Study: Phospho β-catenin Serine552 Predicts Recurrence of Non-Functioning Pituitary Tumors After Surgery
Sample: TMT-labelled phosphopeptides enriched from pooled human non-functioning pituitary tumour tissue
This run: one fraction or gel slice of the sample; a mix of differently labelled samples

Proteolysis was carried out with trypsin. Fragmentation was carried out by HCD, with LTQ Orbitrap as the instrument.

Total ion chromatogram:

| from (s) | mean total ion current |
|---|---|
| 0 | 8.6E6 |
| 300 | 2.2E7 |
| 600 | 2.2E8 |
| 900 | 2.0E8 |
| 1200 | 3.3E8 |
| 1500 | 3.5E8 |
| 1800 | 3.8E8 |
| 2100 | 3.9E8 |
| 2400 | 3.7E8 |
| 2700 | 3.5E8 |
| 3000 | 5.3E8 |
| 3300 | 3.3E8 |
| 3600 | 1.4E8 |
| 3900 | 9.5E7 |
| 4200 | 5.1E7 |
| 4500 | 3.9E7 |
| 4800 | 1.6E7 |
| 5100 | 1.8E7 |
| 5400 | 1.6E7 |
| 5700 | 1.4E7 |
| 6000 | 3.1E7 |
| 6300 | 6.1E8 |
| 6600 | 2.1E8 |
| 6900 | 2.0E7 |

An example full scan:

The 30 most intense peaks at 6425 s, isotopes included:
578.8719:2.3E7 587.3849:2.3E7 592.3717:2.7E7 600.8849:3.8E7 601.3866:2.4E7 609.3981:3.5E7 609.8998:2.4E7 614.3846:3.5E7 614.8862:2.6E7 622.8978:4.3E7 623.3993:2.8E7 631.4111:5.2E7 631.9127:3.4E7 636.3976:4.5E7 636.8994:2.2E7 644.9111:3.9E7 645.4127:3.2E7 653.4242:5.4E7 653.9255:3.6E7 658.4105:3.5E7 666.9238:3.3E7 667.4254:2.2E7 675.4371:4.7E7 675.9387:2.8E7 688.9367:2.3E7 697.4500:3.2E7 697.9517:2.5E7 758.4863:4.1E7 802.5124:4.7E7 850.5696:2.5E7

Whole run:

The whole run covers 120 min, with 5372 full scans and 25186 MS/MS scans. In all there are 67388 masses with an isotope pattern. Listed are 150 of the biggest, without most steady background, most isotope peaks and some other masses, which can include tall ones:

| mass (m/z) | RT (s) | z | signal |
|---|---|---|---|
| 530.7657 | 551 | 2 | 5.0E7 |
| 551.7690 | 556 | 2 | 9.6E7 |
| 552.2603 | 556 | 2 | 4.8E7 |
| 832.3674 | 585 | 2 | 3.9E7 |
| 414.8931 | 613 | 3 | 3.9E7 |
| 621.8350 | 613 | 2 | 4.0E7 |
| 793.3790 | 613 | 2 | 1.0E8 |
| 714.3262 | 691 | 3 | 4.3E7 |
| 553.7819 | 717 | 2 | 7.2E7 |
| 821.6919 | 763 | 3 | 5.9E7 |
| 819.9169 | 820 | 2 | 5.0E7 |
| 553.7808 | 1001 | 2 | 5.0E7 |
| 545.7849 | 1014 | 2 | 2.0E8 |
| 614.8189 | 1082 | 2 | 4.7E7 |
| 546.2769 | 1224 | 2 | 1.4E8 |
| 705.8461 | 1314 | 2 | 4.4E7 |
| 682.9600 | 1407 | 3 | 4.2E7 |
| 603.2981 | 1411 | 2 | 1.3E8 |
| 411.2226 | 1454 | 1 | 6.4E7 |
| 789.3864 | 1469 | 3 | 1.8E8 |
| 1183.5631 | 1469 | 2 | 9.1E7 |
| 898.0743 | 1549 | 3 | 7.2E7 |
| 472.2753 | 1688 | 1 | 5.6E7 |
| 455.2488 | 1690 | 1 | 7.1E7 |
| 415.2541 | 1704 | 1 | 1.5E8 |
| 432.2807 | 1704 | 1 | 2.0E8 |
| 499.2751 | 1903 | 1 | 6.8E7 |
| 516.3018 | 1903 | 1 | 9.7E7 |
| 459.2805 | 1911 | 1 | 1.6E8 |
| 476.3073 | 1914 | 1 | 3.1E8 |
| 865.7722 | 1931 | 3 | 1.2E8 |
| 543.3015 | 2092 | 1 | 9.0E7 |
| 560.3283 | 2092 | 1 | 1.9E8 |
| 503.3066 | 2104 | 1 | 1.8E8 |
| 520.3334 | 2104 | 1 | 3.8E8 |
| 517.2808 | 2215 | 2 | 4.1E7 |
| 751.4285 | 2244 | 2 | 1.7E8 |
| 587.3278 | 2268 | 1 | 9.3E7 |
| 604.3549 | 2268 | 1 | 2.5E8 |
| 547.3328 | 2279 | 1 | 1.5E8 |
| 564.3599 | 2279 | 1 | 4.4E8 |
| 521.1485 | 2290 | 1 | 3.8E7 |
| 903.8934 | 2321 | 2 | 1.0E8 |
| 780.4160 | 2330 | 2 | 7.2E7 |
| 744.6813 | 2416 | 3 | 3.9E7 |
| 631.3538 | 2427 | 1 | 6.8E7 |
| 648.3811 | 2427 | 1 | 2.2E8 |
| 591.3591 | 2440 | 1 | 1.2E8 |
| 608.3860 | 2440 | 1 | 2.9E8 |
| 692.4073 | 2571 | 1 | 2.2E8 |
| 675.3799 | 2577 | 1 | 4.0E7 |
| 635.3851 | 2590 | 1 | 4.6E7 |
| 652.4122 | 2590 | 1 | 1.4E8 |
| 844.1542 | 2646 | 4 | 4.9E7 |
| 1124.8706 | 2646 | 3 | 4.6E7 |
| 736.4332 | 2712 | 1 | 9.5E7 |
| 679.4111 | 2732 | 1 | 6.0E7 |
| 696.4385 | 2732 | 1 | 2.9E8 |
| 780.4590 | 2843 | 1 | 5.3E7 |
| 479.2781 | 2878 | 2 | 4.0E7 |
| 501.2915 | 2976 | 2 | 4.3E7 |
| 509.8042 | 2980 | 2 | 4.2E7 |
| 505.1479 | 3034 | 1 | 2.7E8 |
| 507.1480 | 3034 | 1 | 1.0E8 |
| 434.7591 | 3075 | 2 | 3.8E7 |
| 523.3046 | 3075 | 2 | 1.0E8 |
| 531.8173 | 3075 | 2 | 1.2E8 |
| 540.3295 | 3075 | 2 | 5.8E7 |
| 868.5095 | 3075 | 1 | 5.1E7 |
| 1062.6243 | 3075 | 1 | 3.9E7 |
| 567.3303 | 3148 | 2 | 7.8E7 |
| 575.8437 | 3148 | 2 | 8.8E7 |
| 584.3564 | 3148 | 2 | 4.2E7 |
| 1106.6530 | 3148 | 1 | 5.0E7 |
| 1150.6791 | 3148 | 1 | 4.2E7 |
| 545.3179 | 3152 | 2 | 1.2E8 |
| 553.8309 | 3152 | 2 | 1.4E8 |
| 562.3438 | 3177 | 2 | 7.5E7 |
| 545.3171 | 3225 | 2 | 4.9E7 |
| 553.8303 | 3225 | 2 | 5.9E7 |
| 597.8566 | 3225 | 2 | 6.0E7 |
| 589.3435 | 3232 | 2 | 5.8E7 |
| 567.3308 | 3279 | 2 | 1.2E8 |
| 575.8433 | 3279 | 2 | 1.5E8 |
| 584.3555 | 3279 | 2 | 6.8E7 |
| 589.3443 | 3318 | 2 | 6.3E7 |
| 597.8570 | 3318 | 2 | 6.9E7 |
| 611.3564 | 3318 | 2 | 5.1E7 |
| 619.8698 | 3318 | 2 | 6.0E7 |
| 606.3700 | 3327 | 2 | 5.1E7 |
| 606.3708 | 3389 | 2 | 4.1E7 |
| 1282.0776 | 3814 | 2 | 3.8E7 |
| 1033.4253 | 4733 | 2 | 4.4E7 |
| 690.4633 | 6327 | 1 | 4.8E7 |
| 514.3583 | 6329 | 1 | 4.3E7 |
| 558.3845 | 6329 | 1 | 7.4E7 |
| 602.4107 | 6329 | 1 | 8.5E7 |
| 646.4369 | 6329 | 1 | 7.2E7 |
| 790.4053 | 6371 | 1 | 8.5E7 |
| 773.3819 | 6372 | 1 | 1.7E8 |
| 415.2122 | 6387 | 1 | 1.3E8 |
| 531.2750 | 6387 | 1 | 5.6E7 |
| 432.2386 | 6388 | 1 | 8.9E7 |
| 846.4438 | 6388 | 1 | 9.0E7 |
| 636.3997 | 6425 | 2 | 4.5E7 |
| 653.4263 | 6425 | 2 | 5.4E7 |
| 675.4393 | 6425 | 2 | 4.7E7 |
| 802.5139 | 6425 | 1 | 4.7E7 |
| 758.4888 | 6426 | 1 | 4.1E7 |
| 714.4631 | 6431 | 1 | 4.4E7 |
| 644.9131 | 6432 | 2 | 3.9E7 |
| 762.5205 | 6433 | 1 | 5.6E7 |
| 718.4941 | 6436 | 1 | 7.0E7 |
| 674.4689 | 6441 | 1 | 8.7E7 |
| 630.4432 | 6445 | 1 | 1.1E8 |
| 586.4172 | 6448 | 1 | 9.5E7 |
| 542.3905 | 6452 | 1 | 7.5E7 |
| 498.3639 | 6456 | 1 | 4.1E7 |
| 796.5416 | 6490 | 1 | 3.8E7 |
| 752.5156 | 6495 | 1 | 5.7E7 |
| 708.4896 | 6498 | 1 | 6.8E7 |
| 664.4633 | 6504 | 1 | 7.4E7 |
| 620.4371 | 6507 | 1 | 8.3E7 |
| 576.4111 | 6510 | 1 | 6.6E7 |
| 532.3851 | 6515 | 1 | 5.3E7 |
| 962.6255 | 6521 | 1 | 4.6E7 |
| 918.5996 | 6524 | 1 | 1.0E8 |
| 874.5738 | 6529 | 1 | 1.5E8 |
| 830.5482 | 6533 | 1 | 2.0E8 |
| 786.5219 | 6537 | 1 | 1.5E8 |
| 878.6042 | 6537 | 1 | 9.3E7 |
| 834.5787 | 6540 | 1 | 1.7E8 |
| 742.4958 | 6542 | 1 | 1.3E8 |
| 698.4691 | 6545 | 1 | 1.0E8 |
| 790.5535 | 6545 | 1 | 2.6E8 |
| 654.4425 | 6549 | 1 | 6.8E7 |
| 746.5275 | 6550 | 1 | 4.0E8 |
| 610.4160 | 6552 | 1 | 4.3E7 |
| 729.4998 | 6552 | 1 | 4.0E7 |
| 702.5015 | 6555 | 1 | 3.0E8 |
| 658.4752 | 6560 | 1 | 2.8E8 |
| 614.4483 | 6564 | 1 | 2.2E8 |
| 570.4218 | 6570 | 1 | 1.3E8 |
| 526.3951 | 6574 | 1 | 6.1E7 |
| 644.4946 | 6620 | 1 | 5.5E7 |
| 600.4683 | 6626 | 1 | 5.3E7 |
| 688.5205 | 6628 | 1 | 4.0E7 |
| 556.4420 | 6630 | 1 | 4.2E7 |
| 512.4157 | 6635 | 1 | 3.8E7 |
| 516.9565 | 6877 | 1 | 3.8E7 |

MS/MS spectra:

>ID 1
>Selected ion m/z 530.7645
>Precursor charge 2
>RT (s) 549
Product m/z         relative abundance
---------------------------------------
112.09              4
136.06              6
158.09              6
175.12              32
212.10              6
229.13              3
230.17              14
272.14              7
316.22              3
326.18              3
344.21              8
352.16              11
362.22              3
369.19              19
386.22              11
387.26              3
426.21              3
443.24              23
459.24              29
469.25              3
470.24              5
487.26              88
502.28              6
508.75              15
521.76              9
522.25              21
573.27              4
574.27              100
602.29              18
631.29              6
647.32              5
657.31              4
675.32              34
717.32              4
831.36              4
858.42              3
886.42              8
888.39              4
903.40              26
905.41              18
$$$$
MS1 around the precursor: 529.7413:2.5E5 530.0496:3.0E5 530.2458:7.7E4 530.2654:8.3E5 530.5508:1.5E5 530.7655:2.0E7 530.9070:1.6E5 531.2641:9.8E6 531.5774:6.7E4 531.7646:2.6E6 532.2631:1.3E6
Assignments:
- y1 +R, 175.12
- y3 +PN, 386.22
- y4 +T, 487.26
- y5 +D, 602.29
- y6 +D, 717.32
- b1 +[+229.1629]-N, 344.21
- b2 +D, 459.24
- b3 +D, 574.27
- b4 +T, 675.32
- b6 +PN, 886.42
- y1-NH3, 158.09
- y2-NH3, 272.14
- y3-NH3, 369.19
- y4-H2O, 469.25
- y4-NH3, 470.24
- b4-H2O, 657.31
- a1, 316.22
- a4, 647.32
- a6, 858.42
- prec-H2O 2+, 521.76
- prec-NH3 2+, 522.25
- int PN, 212.10
- imm R-NH3, 112.09
- cleaved tag, 230.17
Matches:
* [+229.1629]-NDDTPNR - fairly confident, 95%

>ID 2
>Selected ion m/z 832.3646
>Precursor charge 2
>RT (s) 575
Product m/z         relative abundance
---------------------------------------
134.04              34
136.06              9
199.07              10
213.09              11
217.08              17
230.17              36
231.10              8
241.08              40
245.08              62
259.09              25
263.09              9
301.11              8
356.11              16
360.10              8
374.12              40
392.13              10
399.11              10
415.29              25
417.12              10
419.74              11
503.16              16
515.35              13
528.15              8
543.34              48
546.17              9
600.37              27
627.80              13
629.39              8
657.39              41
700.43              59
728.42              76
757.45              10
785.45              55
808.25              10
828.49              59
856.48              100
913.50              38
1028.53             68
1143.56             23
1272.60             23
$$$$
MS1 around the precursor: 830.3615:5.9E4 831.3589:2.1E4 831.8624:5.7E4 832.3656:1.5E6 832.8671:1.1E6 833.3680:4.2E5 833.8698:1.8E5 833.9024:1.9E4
Assignments:
- y1 +D, 134.04
- y2 +E, 263.09
- y3 +E, 392.13
- y7, 808.25
- b2 +K[+229.1629]G, 415.29
- b3 +Q, 543.34
- b4 +G, 600.37
- b5 +G, 657.39
- b6 +A, 728.42
- b7 +G, 785.45
- b8 +A, 856.48
- b9 +G, 913.50
- b10 +D, 1028.53
- b11 +D, 1143.56
- b12 +E, 1272.60
- y2-H2O, 245.08
- y3-H2O, 374.12
- y4-H2O, 503.16
- b8-H2O 2+, 419.74
- b12-H2O 2+, 627.80
- a3, 515.35
- a5, 629.39
- a6, 700.43
- a7, 757.45
- a8, 828.49
- int EE-CO, 231.10
- int EE-H2O, 241.08
- int EE, 259.09
- int GAGD, 301.11
- int DDE, 360.10
- int GDDE, 417.12
- cleaved tag, 230.17
Matches:
* K[+229.1629]GQGGAGAGDDEEED - confident, 99%

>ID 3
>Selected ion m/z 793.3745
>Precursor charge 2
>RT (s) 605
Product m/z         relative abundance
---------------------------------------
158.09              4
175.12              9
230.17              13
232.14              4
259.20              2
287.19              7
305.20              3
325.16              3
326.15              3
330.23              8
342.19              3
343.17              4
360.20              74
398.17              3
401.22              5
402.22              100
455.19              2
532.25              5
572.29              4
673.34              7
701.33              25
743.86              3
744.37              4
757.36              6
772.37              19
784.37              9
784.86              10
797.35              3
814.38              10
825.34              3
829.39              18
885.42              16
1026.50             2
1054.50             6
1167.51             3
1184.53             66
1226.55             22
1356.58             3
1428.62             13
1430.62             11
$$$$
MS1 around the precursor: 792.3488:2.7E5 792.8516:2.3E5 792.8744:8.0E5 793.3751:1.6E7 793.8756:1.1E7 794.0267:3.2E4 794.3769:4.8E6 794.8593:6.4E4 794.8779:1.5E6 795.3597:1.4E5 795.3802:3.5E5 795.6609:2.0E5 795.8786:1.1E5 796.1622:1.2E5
Assignments:
- y1 +R, 175.12
- y2 +G, 232.14
- y3 +Q, 360.20
- y5 +GD, 532.25
- y7 +PQ, 757.36
- y8 +G, 814.38
- y9 +A, 885.42
- y12 +P[+15.9949]GE, 1184.53
- b1 +[+229.1629]-G, 287.19
- b2 +D, 402.22
- b4 +P[+15.9949]G, 572.29
- b5 +E, 701.33
- b6 +A, 772.37
- b7 +G, 829.39
- b9 +PQ, 1054.50
- b11 +GD, 1226.55
- y1-NH3, 158.09
- y3-H2O, 342.19
- y3-NH3, 343.17
- y8-NH3, 797.35
- y12-NH3, 1167.51
- a1, 259.20
- a5, 673.34
- a6, 744.37
- a9, 1026.50
- prec-H2O 2+, 784.37
- prec-NH3 2+, 784.86
- int PQGD, 398.17
- cleaved tag, 230.17
Matches:
* [+229.1629]-GDP[+15.9949]GEAGPQGDQGR - leaning, 75%

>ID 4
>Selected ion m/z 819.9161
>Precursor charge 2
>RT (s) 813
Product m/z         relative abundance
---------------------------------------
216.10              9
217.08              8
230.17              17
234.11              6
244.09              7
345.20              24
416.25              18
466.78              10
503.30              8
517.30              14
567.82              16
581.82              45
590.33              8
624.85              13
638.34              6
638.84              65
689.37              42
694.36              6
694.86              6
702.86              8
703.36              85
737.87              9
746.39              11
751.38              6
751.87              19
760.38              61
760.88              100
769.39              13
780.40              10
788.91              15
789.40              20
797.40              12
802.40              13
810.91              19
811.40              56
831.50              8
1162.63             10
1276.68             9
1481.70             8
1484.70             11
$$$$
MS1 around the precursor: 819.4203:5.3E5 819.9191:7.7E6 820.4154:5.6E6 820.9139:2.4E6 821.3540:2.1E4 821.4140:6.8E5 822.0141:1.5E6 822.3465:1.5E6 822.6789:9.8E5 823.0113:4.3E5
Assignments:
- y2 +NT, 234.11
- b1 +[+229.1629]-D, 345.20
- b3 +K[+229.1629]E, 831.50
- b5 2+ +TT, 517.30
- b6 +E, 1162.63
- b6 2+, 581.82
- b7 +N, 1276.68
- b7 2+, 638.84
- b8 2+ +E, 703.36
- b9 2+ +N, 760.38
- y2-H2O, 216.10
- y2-NH3, 217.08
- b8-H2O 2+, 694.36
- b8-NH3 2+, 694.86
- b9-H2O 2+, 751.38
- b9-NH3 2+, 751.87
- prec-H2O 2+, 810.91
- prec-NH3 2+, 811.40
- int EN, 244.09
- cleaved tag, 230.17
- b9 2+ iso1, 760.88
Matches:
* [+229.1629]-DK[+229.1629]ETTENENT - confident, 99%

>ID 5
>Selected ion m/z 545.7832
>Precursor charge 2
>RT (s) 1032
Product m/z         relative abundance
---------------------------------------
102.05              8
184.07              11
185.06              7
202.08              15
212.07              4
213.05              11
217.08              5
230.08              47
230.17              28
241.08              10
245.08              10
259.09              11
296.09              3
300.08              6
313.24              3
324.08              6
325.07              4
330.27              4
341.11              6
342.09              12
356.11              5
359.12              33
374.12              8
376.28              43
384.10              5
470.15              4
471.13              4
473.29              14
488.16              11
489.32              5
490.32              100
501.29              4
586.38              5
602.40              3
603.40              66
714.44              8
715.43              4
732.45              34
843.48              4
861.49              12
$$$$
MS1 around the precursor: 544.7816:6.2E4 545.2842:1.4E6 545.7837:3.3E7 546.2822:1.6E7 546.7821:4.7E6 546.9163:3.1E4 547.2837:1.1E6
Assignments:
- y1 +K[+229.1629], 376.28
- y2 +N, 490.32
- y3 +L, 603.40
- y4 +E, 732.45
- y5 +E, 861.49
- b2 +ND, 230.08
- b3 +E, 359.12
- b4 +E, 488.16
- y2-NH3, 473.29
- y3-NH3, 586.38
- y4-H2O, 714.44
- y5-H2O, 843.48
- b2-H2O, 212.07
- b2-NH3, 213.05
- b3-H2O, 341.11
- b3-NH3, 342.09
- b4-H2O, 470.15
- b4-NH3, 471.13
- a2, 202.08
- int DE-CO, 217.08
- int EE-H2O, 241.08
- int DE, 245.08
- int EE, 259.09
- int DEE-H2O, 356.11
- int DEE, 374.12
- imm E, 102.05
- cleaved tag, 230.17
Matches:
* NDEELNK[+229.1629] - confident, 99%

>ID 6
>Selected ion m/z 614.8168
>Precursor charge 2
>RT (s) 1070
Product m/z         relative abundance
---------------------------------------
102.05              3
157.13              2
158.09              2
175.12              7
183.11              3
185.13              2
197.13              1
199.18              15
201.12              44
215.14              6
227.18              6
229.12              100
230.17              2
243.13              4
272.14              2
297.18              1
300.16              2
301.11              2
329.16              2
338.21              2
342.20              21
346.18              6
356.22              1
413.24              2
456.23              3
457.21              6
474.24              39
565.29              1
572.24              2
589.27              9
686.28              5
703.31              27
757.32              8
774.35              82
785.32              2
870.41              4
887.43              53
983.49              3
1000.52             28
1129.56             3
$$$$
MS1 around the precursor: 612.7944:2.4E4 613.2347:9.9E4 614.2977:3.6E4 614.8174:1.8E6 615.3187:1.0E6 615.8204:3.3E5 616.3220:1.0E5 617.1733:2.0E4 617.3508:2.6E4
Assignments:
- y1 +R, 175.12
- y3 +GN, 346.18
- y4 +Q, 474.24
- y5 +D, 589.27
- y6 +N, 703.31
- y7 +A, 774.35
- y8 +I, 887.43
- y9 +I, 1000.52
- y10 +E, 1129.56
- y10 2+, 565.29
- b2 +VE, 229.12
- b3 +I, 342.20
- y1-NH3, 158.09
- y2-NH3, 272.14
- y3-NH3, 329.16
- y4-H2O, 456.23
- y4-NH3, 457.21
- y5-NH3, 572.24
- y6-NH3, 686.28
- y7-NH3, 757.32
- y8-NH3, 870.41
- y9-NH3, 983.49
- a2, 201.12
- int IA-CO, 157.13
- int IA, 185.13
- int II-CO, 199.18
- int EI-CO, 215.14
- int II, 227.18
- int EI, 243.13
- int AND, 301.11
- int EII-H2O, 338.21
- int EII, 356.22
- imm E, 102.05
Matches:
* VEIIANDQGNR - fairly confident, 95%
* VEILANDQGNR - doubtful, 5%
The sequence fits with Ile and with Leu.

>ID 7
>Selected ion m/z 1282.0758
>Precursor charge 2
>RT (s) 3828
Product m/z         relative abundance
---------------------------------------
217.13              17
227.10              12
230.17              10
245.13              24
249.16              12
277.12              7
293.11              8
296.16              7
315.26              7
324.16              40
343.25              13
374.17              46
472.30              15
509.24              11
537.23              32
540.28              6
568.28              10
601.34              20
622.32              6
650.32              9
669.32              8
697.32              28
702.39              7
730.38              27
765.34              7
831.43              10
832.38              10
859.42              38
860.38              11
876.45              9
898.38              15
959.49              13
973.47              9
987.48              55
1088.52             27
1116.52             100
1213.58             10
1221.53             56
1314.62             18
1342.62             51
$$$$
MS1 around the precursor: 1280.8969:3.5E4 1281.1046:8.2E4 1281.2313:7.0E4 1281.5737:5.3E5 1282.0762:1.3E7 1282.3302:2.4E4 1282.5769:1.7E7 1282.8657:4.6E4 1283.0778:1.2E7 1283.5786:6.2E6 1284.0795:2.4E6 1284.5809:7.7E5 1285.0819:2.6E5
Assignments:
- y7, 898.38
- y10 +PPE, 1221.53
- b1 +[+229.1629]-I, 343.25
- b2 +E, 472.30
- b3 +E, 601.34
- b4 +E, 730.38
- b5 +E, 859.42
- b6 +Q, 987.48
- b7 +E, 1116.52
- b8 +P, 1213.58
- b9 +E, 1342.62
- a1, 315.26
- a4, 702.39
- a5, 831.43
- a6, 959.49
- a9, 1314.62
- int PF-CO, 217.13
- int EP, 227.10
- int PF, 245.13
- int FE, 277.12
- int EY, 293.11
- int PEP, 324.16
- int EPF, 374.17
- int PFEY, 537.23
- int PPEPF, 568.28
- int PFEYI, 650.32
- int PPEPFE, 697.32
- int PFEYID, 765.34
- cleaved tag, 230.17
Matches:
* [+229.1629]-IEEEEQEPEPPEPFEYIDD - confident, 99%

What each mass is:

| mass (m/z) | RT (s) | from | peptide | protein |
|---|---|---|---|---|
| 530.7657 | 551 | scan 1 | [+229.1629]-NDDTPNR | SCG2 |
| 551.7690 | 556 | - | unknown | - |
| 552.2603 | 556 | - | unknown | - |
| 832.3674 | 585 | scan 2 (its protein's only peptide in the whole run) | K[+229.1629]GQGGAGAGDDEEED | RPS9 (rests on one peptide) |
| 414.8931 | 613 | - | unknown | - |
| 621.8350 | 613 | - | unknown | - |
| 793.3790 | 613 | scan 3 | [+229.1629]-GDP[+15.9949]GEAGPQGDQGR (uncertain) | COL6A1, if the peptide is right |
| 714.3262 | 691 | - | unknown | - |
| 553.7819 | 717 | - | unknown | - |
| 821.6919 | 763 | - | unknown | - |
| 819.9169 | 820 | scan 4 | [+229.1629]-DK[+229.1629]ETTENENT | CHGB |
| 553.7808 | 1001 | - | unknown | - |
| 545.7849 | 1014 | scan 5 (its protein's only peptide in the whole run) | NDEELNK[+229.1629] | H2AX (or a close relative) (rests on one peptide) |
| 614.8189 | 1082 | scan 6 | VEIIANDQGNR | HSPA1A (or a close relative) |
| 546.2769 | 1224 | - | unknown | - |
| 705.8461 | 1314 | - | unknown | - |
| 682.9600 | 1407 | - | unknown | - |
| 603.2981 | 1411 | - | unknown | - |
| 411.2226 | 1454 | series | likely a PEG-type polymer or detergent, one of a series with steps of C2H4O | - |
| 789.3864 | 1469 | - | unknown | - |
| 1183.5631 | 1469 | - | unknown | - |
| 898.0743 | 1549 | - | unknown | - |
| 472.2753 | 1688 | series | likely a PEG-type polymer or detergent, one of a series with steps of C2H4O | - |
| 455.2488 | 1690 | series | likely a PEG-type polymer or detergent, one of a series with steps of C2H4O | - |
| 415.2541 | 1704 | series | likely a PEG-type polymer or detergent, one of a series with steps of C2H4O | - |
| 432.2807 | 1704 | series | likely a PEG-type polymer or detergent, one of a series with steps of C2H4O | - |
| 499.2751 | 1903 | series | likely a PEG-type polymer or detergent, one of a series with steps of C2H4O | - |
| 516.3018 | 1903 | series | likely a PEG-type polymer or detergent, one of a series with steps of C2H4O | - |
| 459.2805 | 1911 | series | likely a PEG-type polymer or detergent, one of a series with steps of C2H4O | - |
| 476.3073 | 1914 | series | likely a PEG-type polymer or detergent, one of a series with steps of C2H4O | - |
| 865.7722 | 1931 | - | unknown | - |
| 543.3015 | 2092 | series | likely a PEG-type polymer or detergent, one of a series with steps of C2H4O | - |
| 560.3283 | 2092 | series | likely a PEG-type polymer or detergent, one of a series with steps of C2H4O | - |
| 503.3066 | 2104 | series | likely a PEG-type polymer or detergent, one of a series with steps of C2H4O | - |
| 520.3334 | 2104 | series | likely a PEG-type polymer or detergent, one of a series with steps of C2H4O | - |
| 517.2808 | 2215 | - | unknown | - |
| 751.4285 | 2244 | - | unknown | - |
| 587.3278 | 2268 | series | likely a PEG-type polymer or detergent, one of a series with steps of C2H4O | - |
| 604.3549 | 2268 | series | likely a PEG-type polymer or detergent, one of a series with steps of C2H4O | - |
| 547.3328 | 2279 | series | likely a PEG-type polymer or detergent, one of a series with steps of C2H4O | - |
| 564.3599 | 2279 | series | likely a PEG-type polymer or detergent, one of a series with steps of C2H4O | - |
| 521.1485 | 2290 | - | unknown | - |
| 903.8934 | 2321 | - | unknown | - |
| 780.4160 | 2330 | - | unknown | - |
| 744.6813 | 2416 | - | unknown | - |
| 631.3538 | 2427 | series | likely a PEG-type polymer or detergent, one of a series with steps of C2H4O | - |
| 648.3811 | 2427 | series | likely a PEG-type polymer or detergent, one of a series with steps of C2H4O | - |
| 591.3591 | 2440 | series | likely a PEG-type polymer or detergent, one of a series with steps of C2H4O | - |
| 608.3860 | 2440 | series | likely a PEG-type polymer or detergent, one of a series with steps of C2H4O | - |
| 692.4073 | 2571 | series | likely a PEG-type polymer or detergent, one of a series with steps of C2H4O | - |
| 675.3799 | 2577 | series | likely a PEG-type polymer or detergent, one of a series with steps of C2H4O | - |
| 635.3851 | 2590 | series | likely a PEG-type polymer or detergent, one of a series with steps of C2H4O | - |
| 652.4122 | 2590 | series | likely a PEG-type polymer or detergent, one of a series with steps of C2H4O | - |
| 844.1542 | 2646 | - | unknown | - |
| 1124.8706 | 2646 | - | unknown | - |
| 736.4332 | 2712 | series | likely a PEG-type polymer or detergent, one of a series with steps of C2H4O | - |
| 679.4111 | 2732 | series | likely a PEG-type polymer or detergent, one of a series with steps of C2H4O | - |
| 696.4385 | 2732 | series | likely a PEG-type polymer or detergent, one of a series with steps of C2H4O | - |
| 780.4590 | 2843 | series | likely a PEG-type polymer or detergent, one of a series with steps of C2H4O | - |
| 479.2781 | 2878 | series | likely a PEG-type polymer or detergent, one of a series with steps of C2H4O | - |
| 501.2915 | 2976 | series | likely a PEG-type polymer or detergent, one of a series with steps of C2H4O | - |
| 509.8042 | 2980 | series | likely a PEG-type polymer or detergent, one of a series with steps of C2H4O | - |
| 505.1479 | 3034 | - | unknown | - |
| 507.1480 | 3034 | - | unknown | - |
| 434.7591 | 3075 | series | likely a PEG-type polymer or detergent, one of a series with steps of C2H4O | - |
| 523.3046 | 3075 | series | likely a PEG-type polymer or detergent, one of a series with steps of C2H4O | - |
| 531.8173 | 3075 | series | likely a PEG-type polymer or detergent, one of a series with steps of C2H4O | - |
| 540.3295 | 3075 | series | likely a PEG-type polymer or detergent, one of a series with steps of C2H4O | - |
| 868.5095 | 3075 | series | likely a PEG-type polymer or detergent, one of a series with steps of C2H4O | - |
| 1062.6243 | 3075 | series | likely a PEG-type polymer or detergent, one of a series with steps of C2H4O | - |
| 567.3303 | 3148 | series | likely a PEG-type polymer or detergent, one of a series with steps of C2H4O | - |
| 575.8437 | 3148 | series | likely a PEG-type polymer or detergent, one of a series with steps of C2H4O | - |
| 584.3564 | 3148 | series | likely a PEG-type polymer or detergent, one of a series with steps of C2H4O | - |
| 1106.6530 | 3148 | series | likely a PEG-type polymer or detergent, one of a series with steps of C2H4O | - |
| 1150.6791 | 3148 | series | likely a PEG-type polymer or detergent, one of a series with steps of C2H4O | - |
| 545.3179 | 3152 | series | likely a PEG-type polymer or detergent, one of a series with steps of C2H4O | - |
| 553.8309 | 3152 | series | likely a PEG-type polymer or detergent, one of a series with steps of C2H4O | - |
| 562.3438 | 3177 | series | likely a PEG-type polymer or detergent, one of a series with steps of C2H4O | - |
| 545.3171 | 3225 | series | likely a PEG-type polymer or detergent, one of a series with steps of C2H4O | - |
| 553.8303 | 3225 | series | likely a PEG-type polymer or detergent, one of a series with steps of C2H4O | - |
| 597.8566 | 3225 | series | likely a PEG-type polymer or detergent, one of a series with steps of C2H4O | - |
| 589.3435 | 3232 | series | likely a PEG-type polymer or detergent, one of a series with steps of C2H4O | - |
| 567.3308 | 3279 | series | likely a PEG-type polymer or detergent, one of a series with steps of C2H4O | - |
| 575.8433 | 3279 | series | likely a PEG-type polymer or detergent, one of a series with steps of C2H4O | - |
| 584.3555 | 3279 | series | likely a PEG-type polymer or detergent, one of a series with steps of C2H4O | - |
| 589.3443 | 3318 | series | likely a PEG-type polymer or detergent, one of a series with steps of C2H4O | - |
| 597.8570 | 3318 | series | likely a PEG-type polymer or detergent, one of a series with steps of C2H4O | - |
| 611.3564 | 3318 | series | likely a PEG-type polymer or detergent, one of a series with steps of C2H4O | - |
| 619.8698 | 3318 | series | likely a PEG-type polymer or detergent, one of a series with steps of C2H4O | - |
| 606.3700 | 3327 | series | likely a PEG-type polymer or detergent, one of a series with steps of C2H4O | - |
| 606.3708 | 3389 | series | likely a PEG-type polymer or detergent, one of a series with steps of C2H4O | - |
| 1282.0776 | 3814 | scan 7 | [+229.1629]-IEEEEQEPEPPEPFEYIDD | PSMD1 |
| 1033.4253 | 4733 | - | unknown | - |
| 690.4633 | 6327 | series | likely a PEG-type polymer or detergent, one of a series with steps of C2H4O | - |
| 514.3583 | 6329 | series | likely a PEG-type polymer or detergent, one of a series with steps of C2H4O | - |
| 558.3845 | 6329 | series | likely a PEG-type polymer or detergent, one of a series with steps of C2H4O | - |
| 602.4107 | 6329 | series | likely a PEG-type polymer or detergent, one of a series with steps of C2H4O | - |
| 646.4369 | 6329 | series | likely a PEG-type polymer or detergent, one of a series with steps of C2H4O | - |
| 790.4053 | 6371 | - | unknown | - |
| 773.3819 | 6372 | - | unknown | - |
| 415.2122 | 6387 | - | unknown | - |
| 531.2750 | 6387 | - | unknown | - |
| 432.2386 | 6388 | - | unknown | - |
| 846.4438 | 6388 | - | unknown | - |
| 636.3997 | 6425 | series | likely a PEG-type polymer or detergent, one of a series with steps of C2H4O | - |
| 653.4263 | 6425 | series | likely a PEG-type polymer or detergent, one of a series with steps of C2H4O | - |
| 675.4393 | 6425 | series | likely a PEG-type polymer or detergent, one of a series with steps of C2H4O | - |
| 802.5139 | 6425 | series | likely a PEG-type polymer or detergent, one of a series with steps of C2H4O | - |
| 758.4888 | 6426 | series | likely a PEG-type polymer or detergent, one of a series with steps of C2H4O | - |
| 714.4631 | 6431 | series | likely a PEG-type polymer or detergent, one of a series with steps of C2H4O | - |
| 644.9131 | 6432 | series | likely a PEG-type polymer or detergent, one of a series with steps of C2H4O | - |
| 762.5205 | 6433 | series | likely a PEG-type polymer or detergent, one of a series with steps of C2H4O | - |
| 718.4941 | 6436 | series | likely a PEG-type polymer or detergent, one of a series with steps of C2H4O | - |
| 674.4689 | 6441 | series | likely a PEG-type polymer or detergent, one of a series with steps of C2H4O | - |
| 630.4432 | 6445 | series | likely a PEG-type polymer or detergent, one of a series with steps of C2H4O | - |
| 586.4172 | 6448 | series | likely a PEG-type polymer or detergent, one of a series with steps of C2H4O | - |
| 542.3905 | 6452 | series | likely a PEG-type polymer or detergent, one of a series with steps of C2H4O | - |
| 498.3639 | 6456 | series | likely a PEG-type polymer or detergent, one of a series with steps of C2H4O | - |
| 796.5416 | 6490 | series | likely a PEG-type polymer or detergent, one of a series with steps of C2H4O | - |
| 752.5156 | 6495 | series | likely a PEG-type polymer or detergent, one of a series with steps of C2H4O | - |
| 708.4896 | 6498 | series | likely a PEG-type polymer or detergent, one of a series with steps of C2H4O | - |
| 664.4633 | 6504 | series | likely a PEG-type polymer or detergent, one of a series with steps of C2H4O | - |
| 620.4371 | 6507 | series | likely a PEG-type polymer or detergent, one of a series with steps of C2H4O | - |
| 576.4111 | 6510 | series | likely a PEG-type polymer or detergent, one of a series with steps of C2H4O | - |
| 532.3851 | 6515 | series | likely a PEG-type polymer or detergent, one of a series with steps of C2H4O | - |
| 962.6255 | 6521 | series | likely a PEG-type polymer or detergent, one of a series with steps of C2H4O | - |
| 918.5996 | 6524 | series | likely a PEG-type polymer or detergent, one of a series with steps of C2H4O | - |
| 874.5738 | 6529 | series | likely a PEG-type polymer or detergent, one of a series with steps of C2H4O | - |
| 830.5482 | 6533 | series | likely a PEG-type polymer or detergent, one of a series with steps of C2H4O | - |
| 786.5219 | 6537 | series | likely a PEG-type polymer or detergent, one of a series with steps of C2H4O | - |
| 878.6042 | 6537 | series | likely a PEG-type polymer or detergent, one of a series with steps of C2H4O | - |
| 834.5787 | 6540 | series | likely a PEG-type polymer or detergent, one of a series with steps of C2H4O | - |
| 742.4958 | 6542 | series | likely a PEG-type polymer or detergent, one of a series with steps of C2H4O | - |
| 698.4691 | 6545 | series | likely a PEG-type polymer or detergent, one of a series with steps of C2H4O | - |
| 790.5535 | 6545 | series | likely a PEG-type polymer or detergent, one of a series with steps of C2H4O | - |
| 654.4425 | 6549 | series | likely a PEG-type polymer or detergent, one of a series with steps of C2H4O | - |
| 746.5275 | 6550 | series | likely a PEG-type polymer or detergent, one of a series with steps of C2H4O | - |
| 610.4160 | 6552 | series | likely a PEG-type polymer or detergent, one of a series with steps of C2H4O | - |
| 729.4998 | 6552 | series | likely a PEG-type polymer or detergent, one of a series with steps of C2H4O | - |
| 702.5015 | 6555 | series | likely a PEG-type polymer or detergent, one of a series with steps of C2H4O | - |
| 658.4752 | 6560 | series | likely a PEG-type polymer or detergent, one of a series with steps of C2H4O | - |
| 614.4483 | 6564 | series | likely a PEG-type polymer or detergent, one of a series with steps of C2H4O | - |
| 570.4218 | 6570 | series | likely a PEG-type polymer or detergent, one of a series with steps of C2H4O | - |
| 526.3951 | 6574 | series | likely a PEG-type polymer or detergent, one of a series with steps of C2H4O | - |
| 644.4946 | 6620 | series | likely a PEG-type polymer or detergent, one of a series with steps of C2H4O | - |
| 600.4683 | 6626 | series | likely a PEG-type polymer or detergent, one of a series with steps of C2H4O | - |
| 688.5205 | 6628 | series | likely a PEG-type polymer or detergent, one of a series with steps of C2H4O | - |
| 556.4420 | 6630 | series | likely a PEG-type polymer or detergent, one of a series with steps of C2H4O | - |
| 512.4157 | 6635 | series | likely a PEG-type polymer or detergent, one of a series with steps of C2H4O | - |
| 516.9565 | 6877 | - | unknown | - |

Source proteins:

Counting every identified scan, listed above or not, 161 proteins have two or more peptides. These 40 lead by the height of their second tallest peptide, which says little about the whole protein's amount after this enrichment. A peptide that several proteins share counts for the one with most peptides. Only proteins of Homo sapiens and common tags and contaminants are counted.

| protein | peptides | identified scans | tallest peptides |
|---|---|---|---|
| Heat shock protein HSP 90-alpha (HSP90AA1, P07900) | 16 | 49 | 3.1E7 2.9E7 1.6E7 |
| Secretogranin-1 (CHGB, P05060) | 22 | 52 | 5.0E7 1.4E7 6.0E6 |
| Histone H1.4 (H1-4, P10412) (or a close relative) | 2 | 6 | 1.5E7 1.1E7 |
| Heat shock protein HSP 90-beta (HSP90AB1, P08238) | 9 | 28 | 1.6E7 9.2E6 3.8E6 |
| Keratin, type I cytoskeletal 18 (KRT18, P05783) | 9 | 19 | 1.7E7 7.9E6 5.6E6 |
| Immunoglobulin kappa constant (IGKC, P01834) (or a close relative) | 5 | 9 | 1.5E7 7.9E6 3.2E6 |
| Nuclear ubiquitous casein and cyclin-dependent kinase substrate 1 (NUCKS1, Q9H1E3) | 5 | 18 | 1.7E7 7.1E6 2.0E6 |
| Immunoglobulin superfamily member 1 (IGSF1, Q8N6C5) | 7 | 20 | 1.7E7 6.7E6 2.8E6 |
| Calnexin (CANX, P27824) | 3 | 8 | 2.3E7 5.1E6 6.1E5 |
| Cytoplasmic dynein 1 heavy chain 1 (DYNC1H1, Q14204) | 4 | 21 | 9.1E6 4.8E6 3.9E6 |
| Chromogranin-A (CHGA, P10645) | 15 | 27 | 1.5E7 4.2E6 3.1E6 |
| Serine protease 1 (PRSS1, P00760, Bos taurus), a common contaminant | 10 | 16 | 1.5E7 4.1E6 2.9E6 |
| Serine/arginine repetitive matrix protein 1 (SRRM1, Q8IYB3) | 12 | 20 | 8.2E6 4.0E6 2.7E6 |
| Secretogranin-2 (SCG2, P13521) | 7 | 9 | 5.0E7 3.8E6 3.6E6 |
| Alpha-adducin (ADD1, P35611) | 3 | 8 | 1.3E7 3.5E6 2.6E6 |
| Neurosecretory protein VGF (VGF, O15240) | 2 | 6 | 6.6E6 2.8E6 |
| Transcription factor BTF3 homolog 4 (BTF3L4, Q96K17) | 4 | 7 | 1.1E7 2.6E6 8.3E5 |
| Serine/arginine repetitive matrix protein 2 (SRRM2, Q9UQ35) | 11 | 12 | 5.0E6 2.5E6 1.7E6 |
| LEM domain-containing protein 2 (LEMD2, Q8NC56) | 2 | 5 | 6.2E6 2.5E6 |
| Albumin (ALB, P02768) | 6 | 13 | 3.8E6 2.4E6 1.3E6 |
| Fibrinogen alpha chain (FGA, P02671) | 5 | 9 | 1.4E7 2.3E6 4.0E5 |
| Eukaryotic translation initiation factor 3 subunit C (EIF3C, Q99613) | 4 | 4 | 2.7E6 2.2E6 1.3E6 |
| Ubiquitin carboxyl-terminal hydrolase 47 (USP47, Q96K76) | 3 | 3 | 5.7E6 2.0E6 3.9E5 |
| Phosphofurin acidic cluster sorting protein 2 (PACS2, Q86VP3) | 2 | 3 | 2.4E6 1.9E6 |
| Methylosome subunit pICln (CLNS1A, P54105) | 2 | 5 | 1.8E6 1.8E6 |
| Protein kinase C alpha type (PRKCA, P17252) | 3 | 6 | 2.2E6 1.5E6 6.4E5 |
| 14-3-3 protein epsilon (YWHAE, P62258) | 4 | 7 | 4.0E6 1.4E6 1.3E6 |
| Fibrinogen beta chain (FGB, P02675) | 5 | 11 | 2.1E7 1.3E6 1.3E6 |
| ProSAAS (PCSK1N, Q9UHG2) | 2 | 5 | 2.2E7 1.3E6 |
| 14-3-3 protein zeta/delta (YWHAZ, P63104) | 3 | 4 | 2.3E6 1.3E6 2.7E5 |
| Myosin-14 (MYH14, Q7Z406) | 2 | 4 | 1.6E6 1.3E6 |
| Hemoglobin subunit beta (HBB, P68871) | 2 | 5 | 4.8E6 1.2E6 |
| Bcl-2-associated transcription factor 1 (BCLAF1, Q9NYF8) | 5 | 7 | 3.0E6 1.1E6 7.5E5 |
| Myosin-11 (MYH11, P35749) | 3 | 3 | 1.5E6 1.1E6 2.7E5 |
| Lamin-B2 (LMNB2, Q03252) | 2 | 2 | 1.7E6 1.0E6 |
| TP53-binding protein 1 (TP53BP1, Q12888) | 4 | 5 | 2.1E6 9.7E5 3.4E5 |
| Charged multivesicular body protein 2b (CHMP2B, Q9UQN3) | 2 | 2 | 6.6E6 9.6E5 |
| Eukaryotic translation initiation factor 2 subunit 2 (EIF2S2, P20042) | 2 | 2 | 2.1E6 9.5E5 |
| Pro-opiomelanocortin (POMC, P01189) | 4 | 7 | 4.6E6 8.5E5 7.6E5 |
| General transcription factor II-I (GTF2I, P78347) | 4 | 5 | 2.1E6 7.6E5 0 |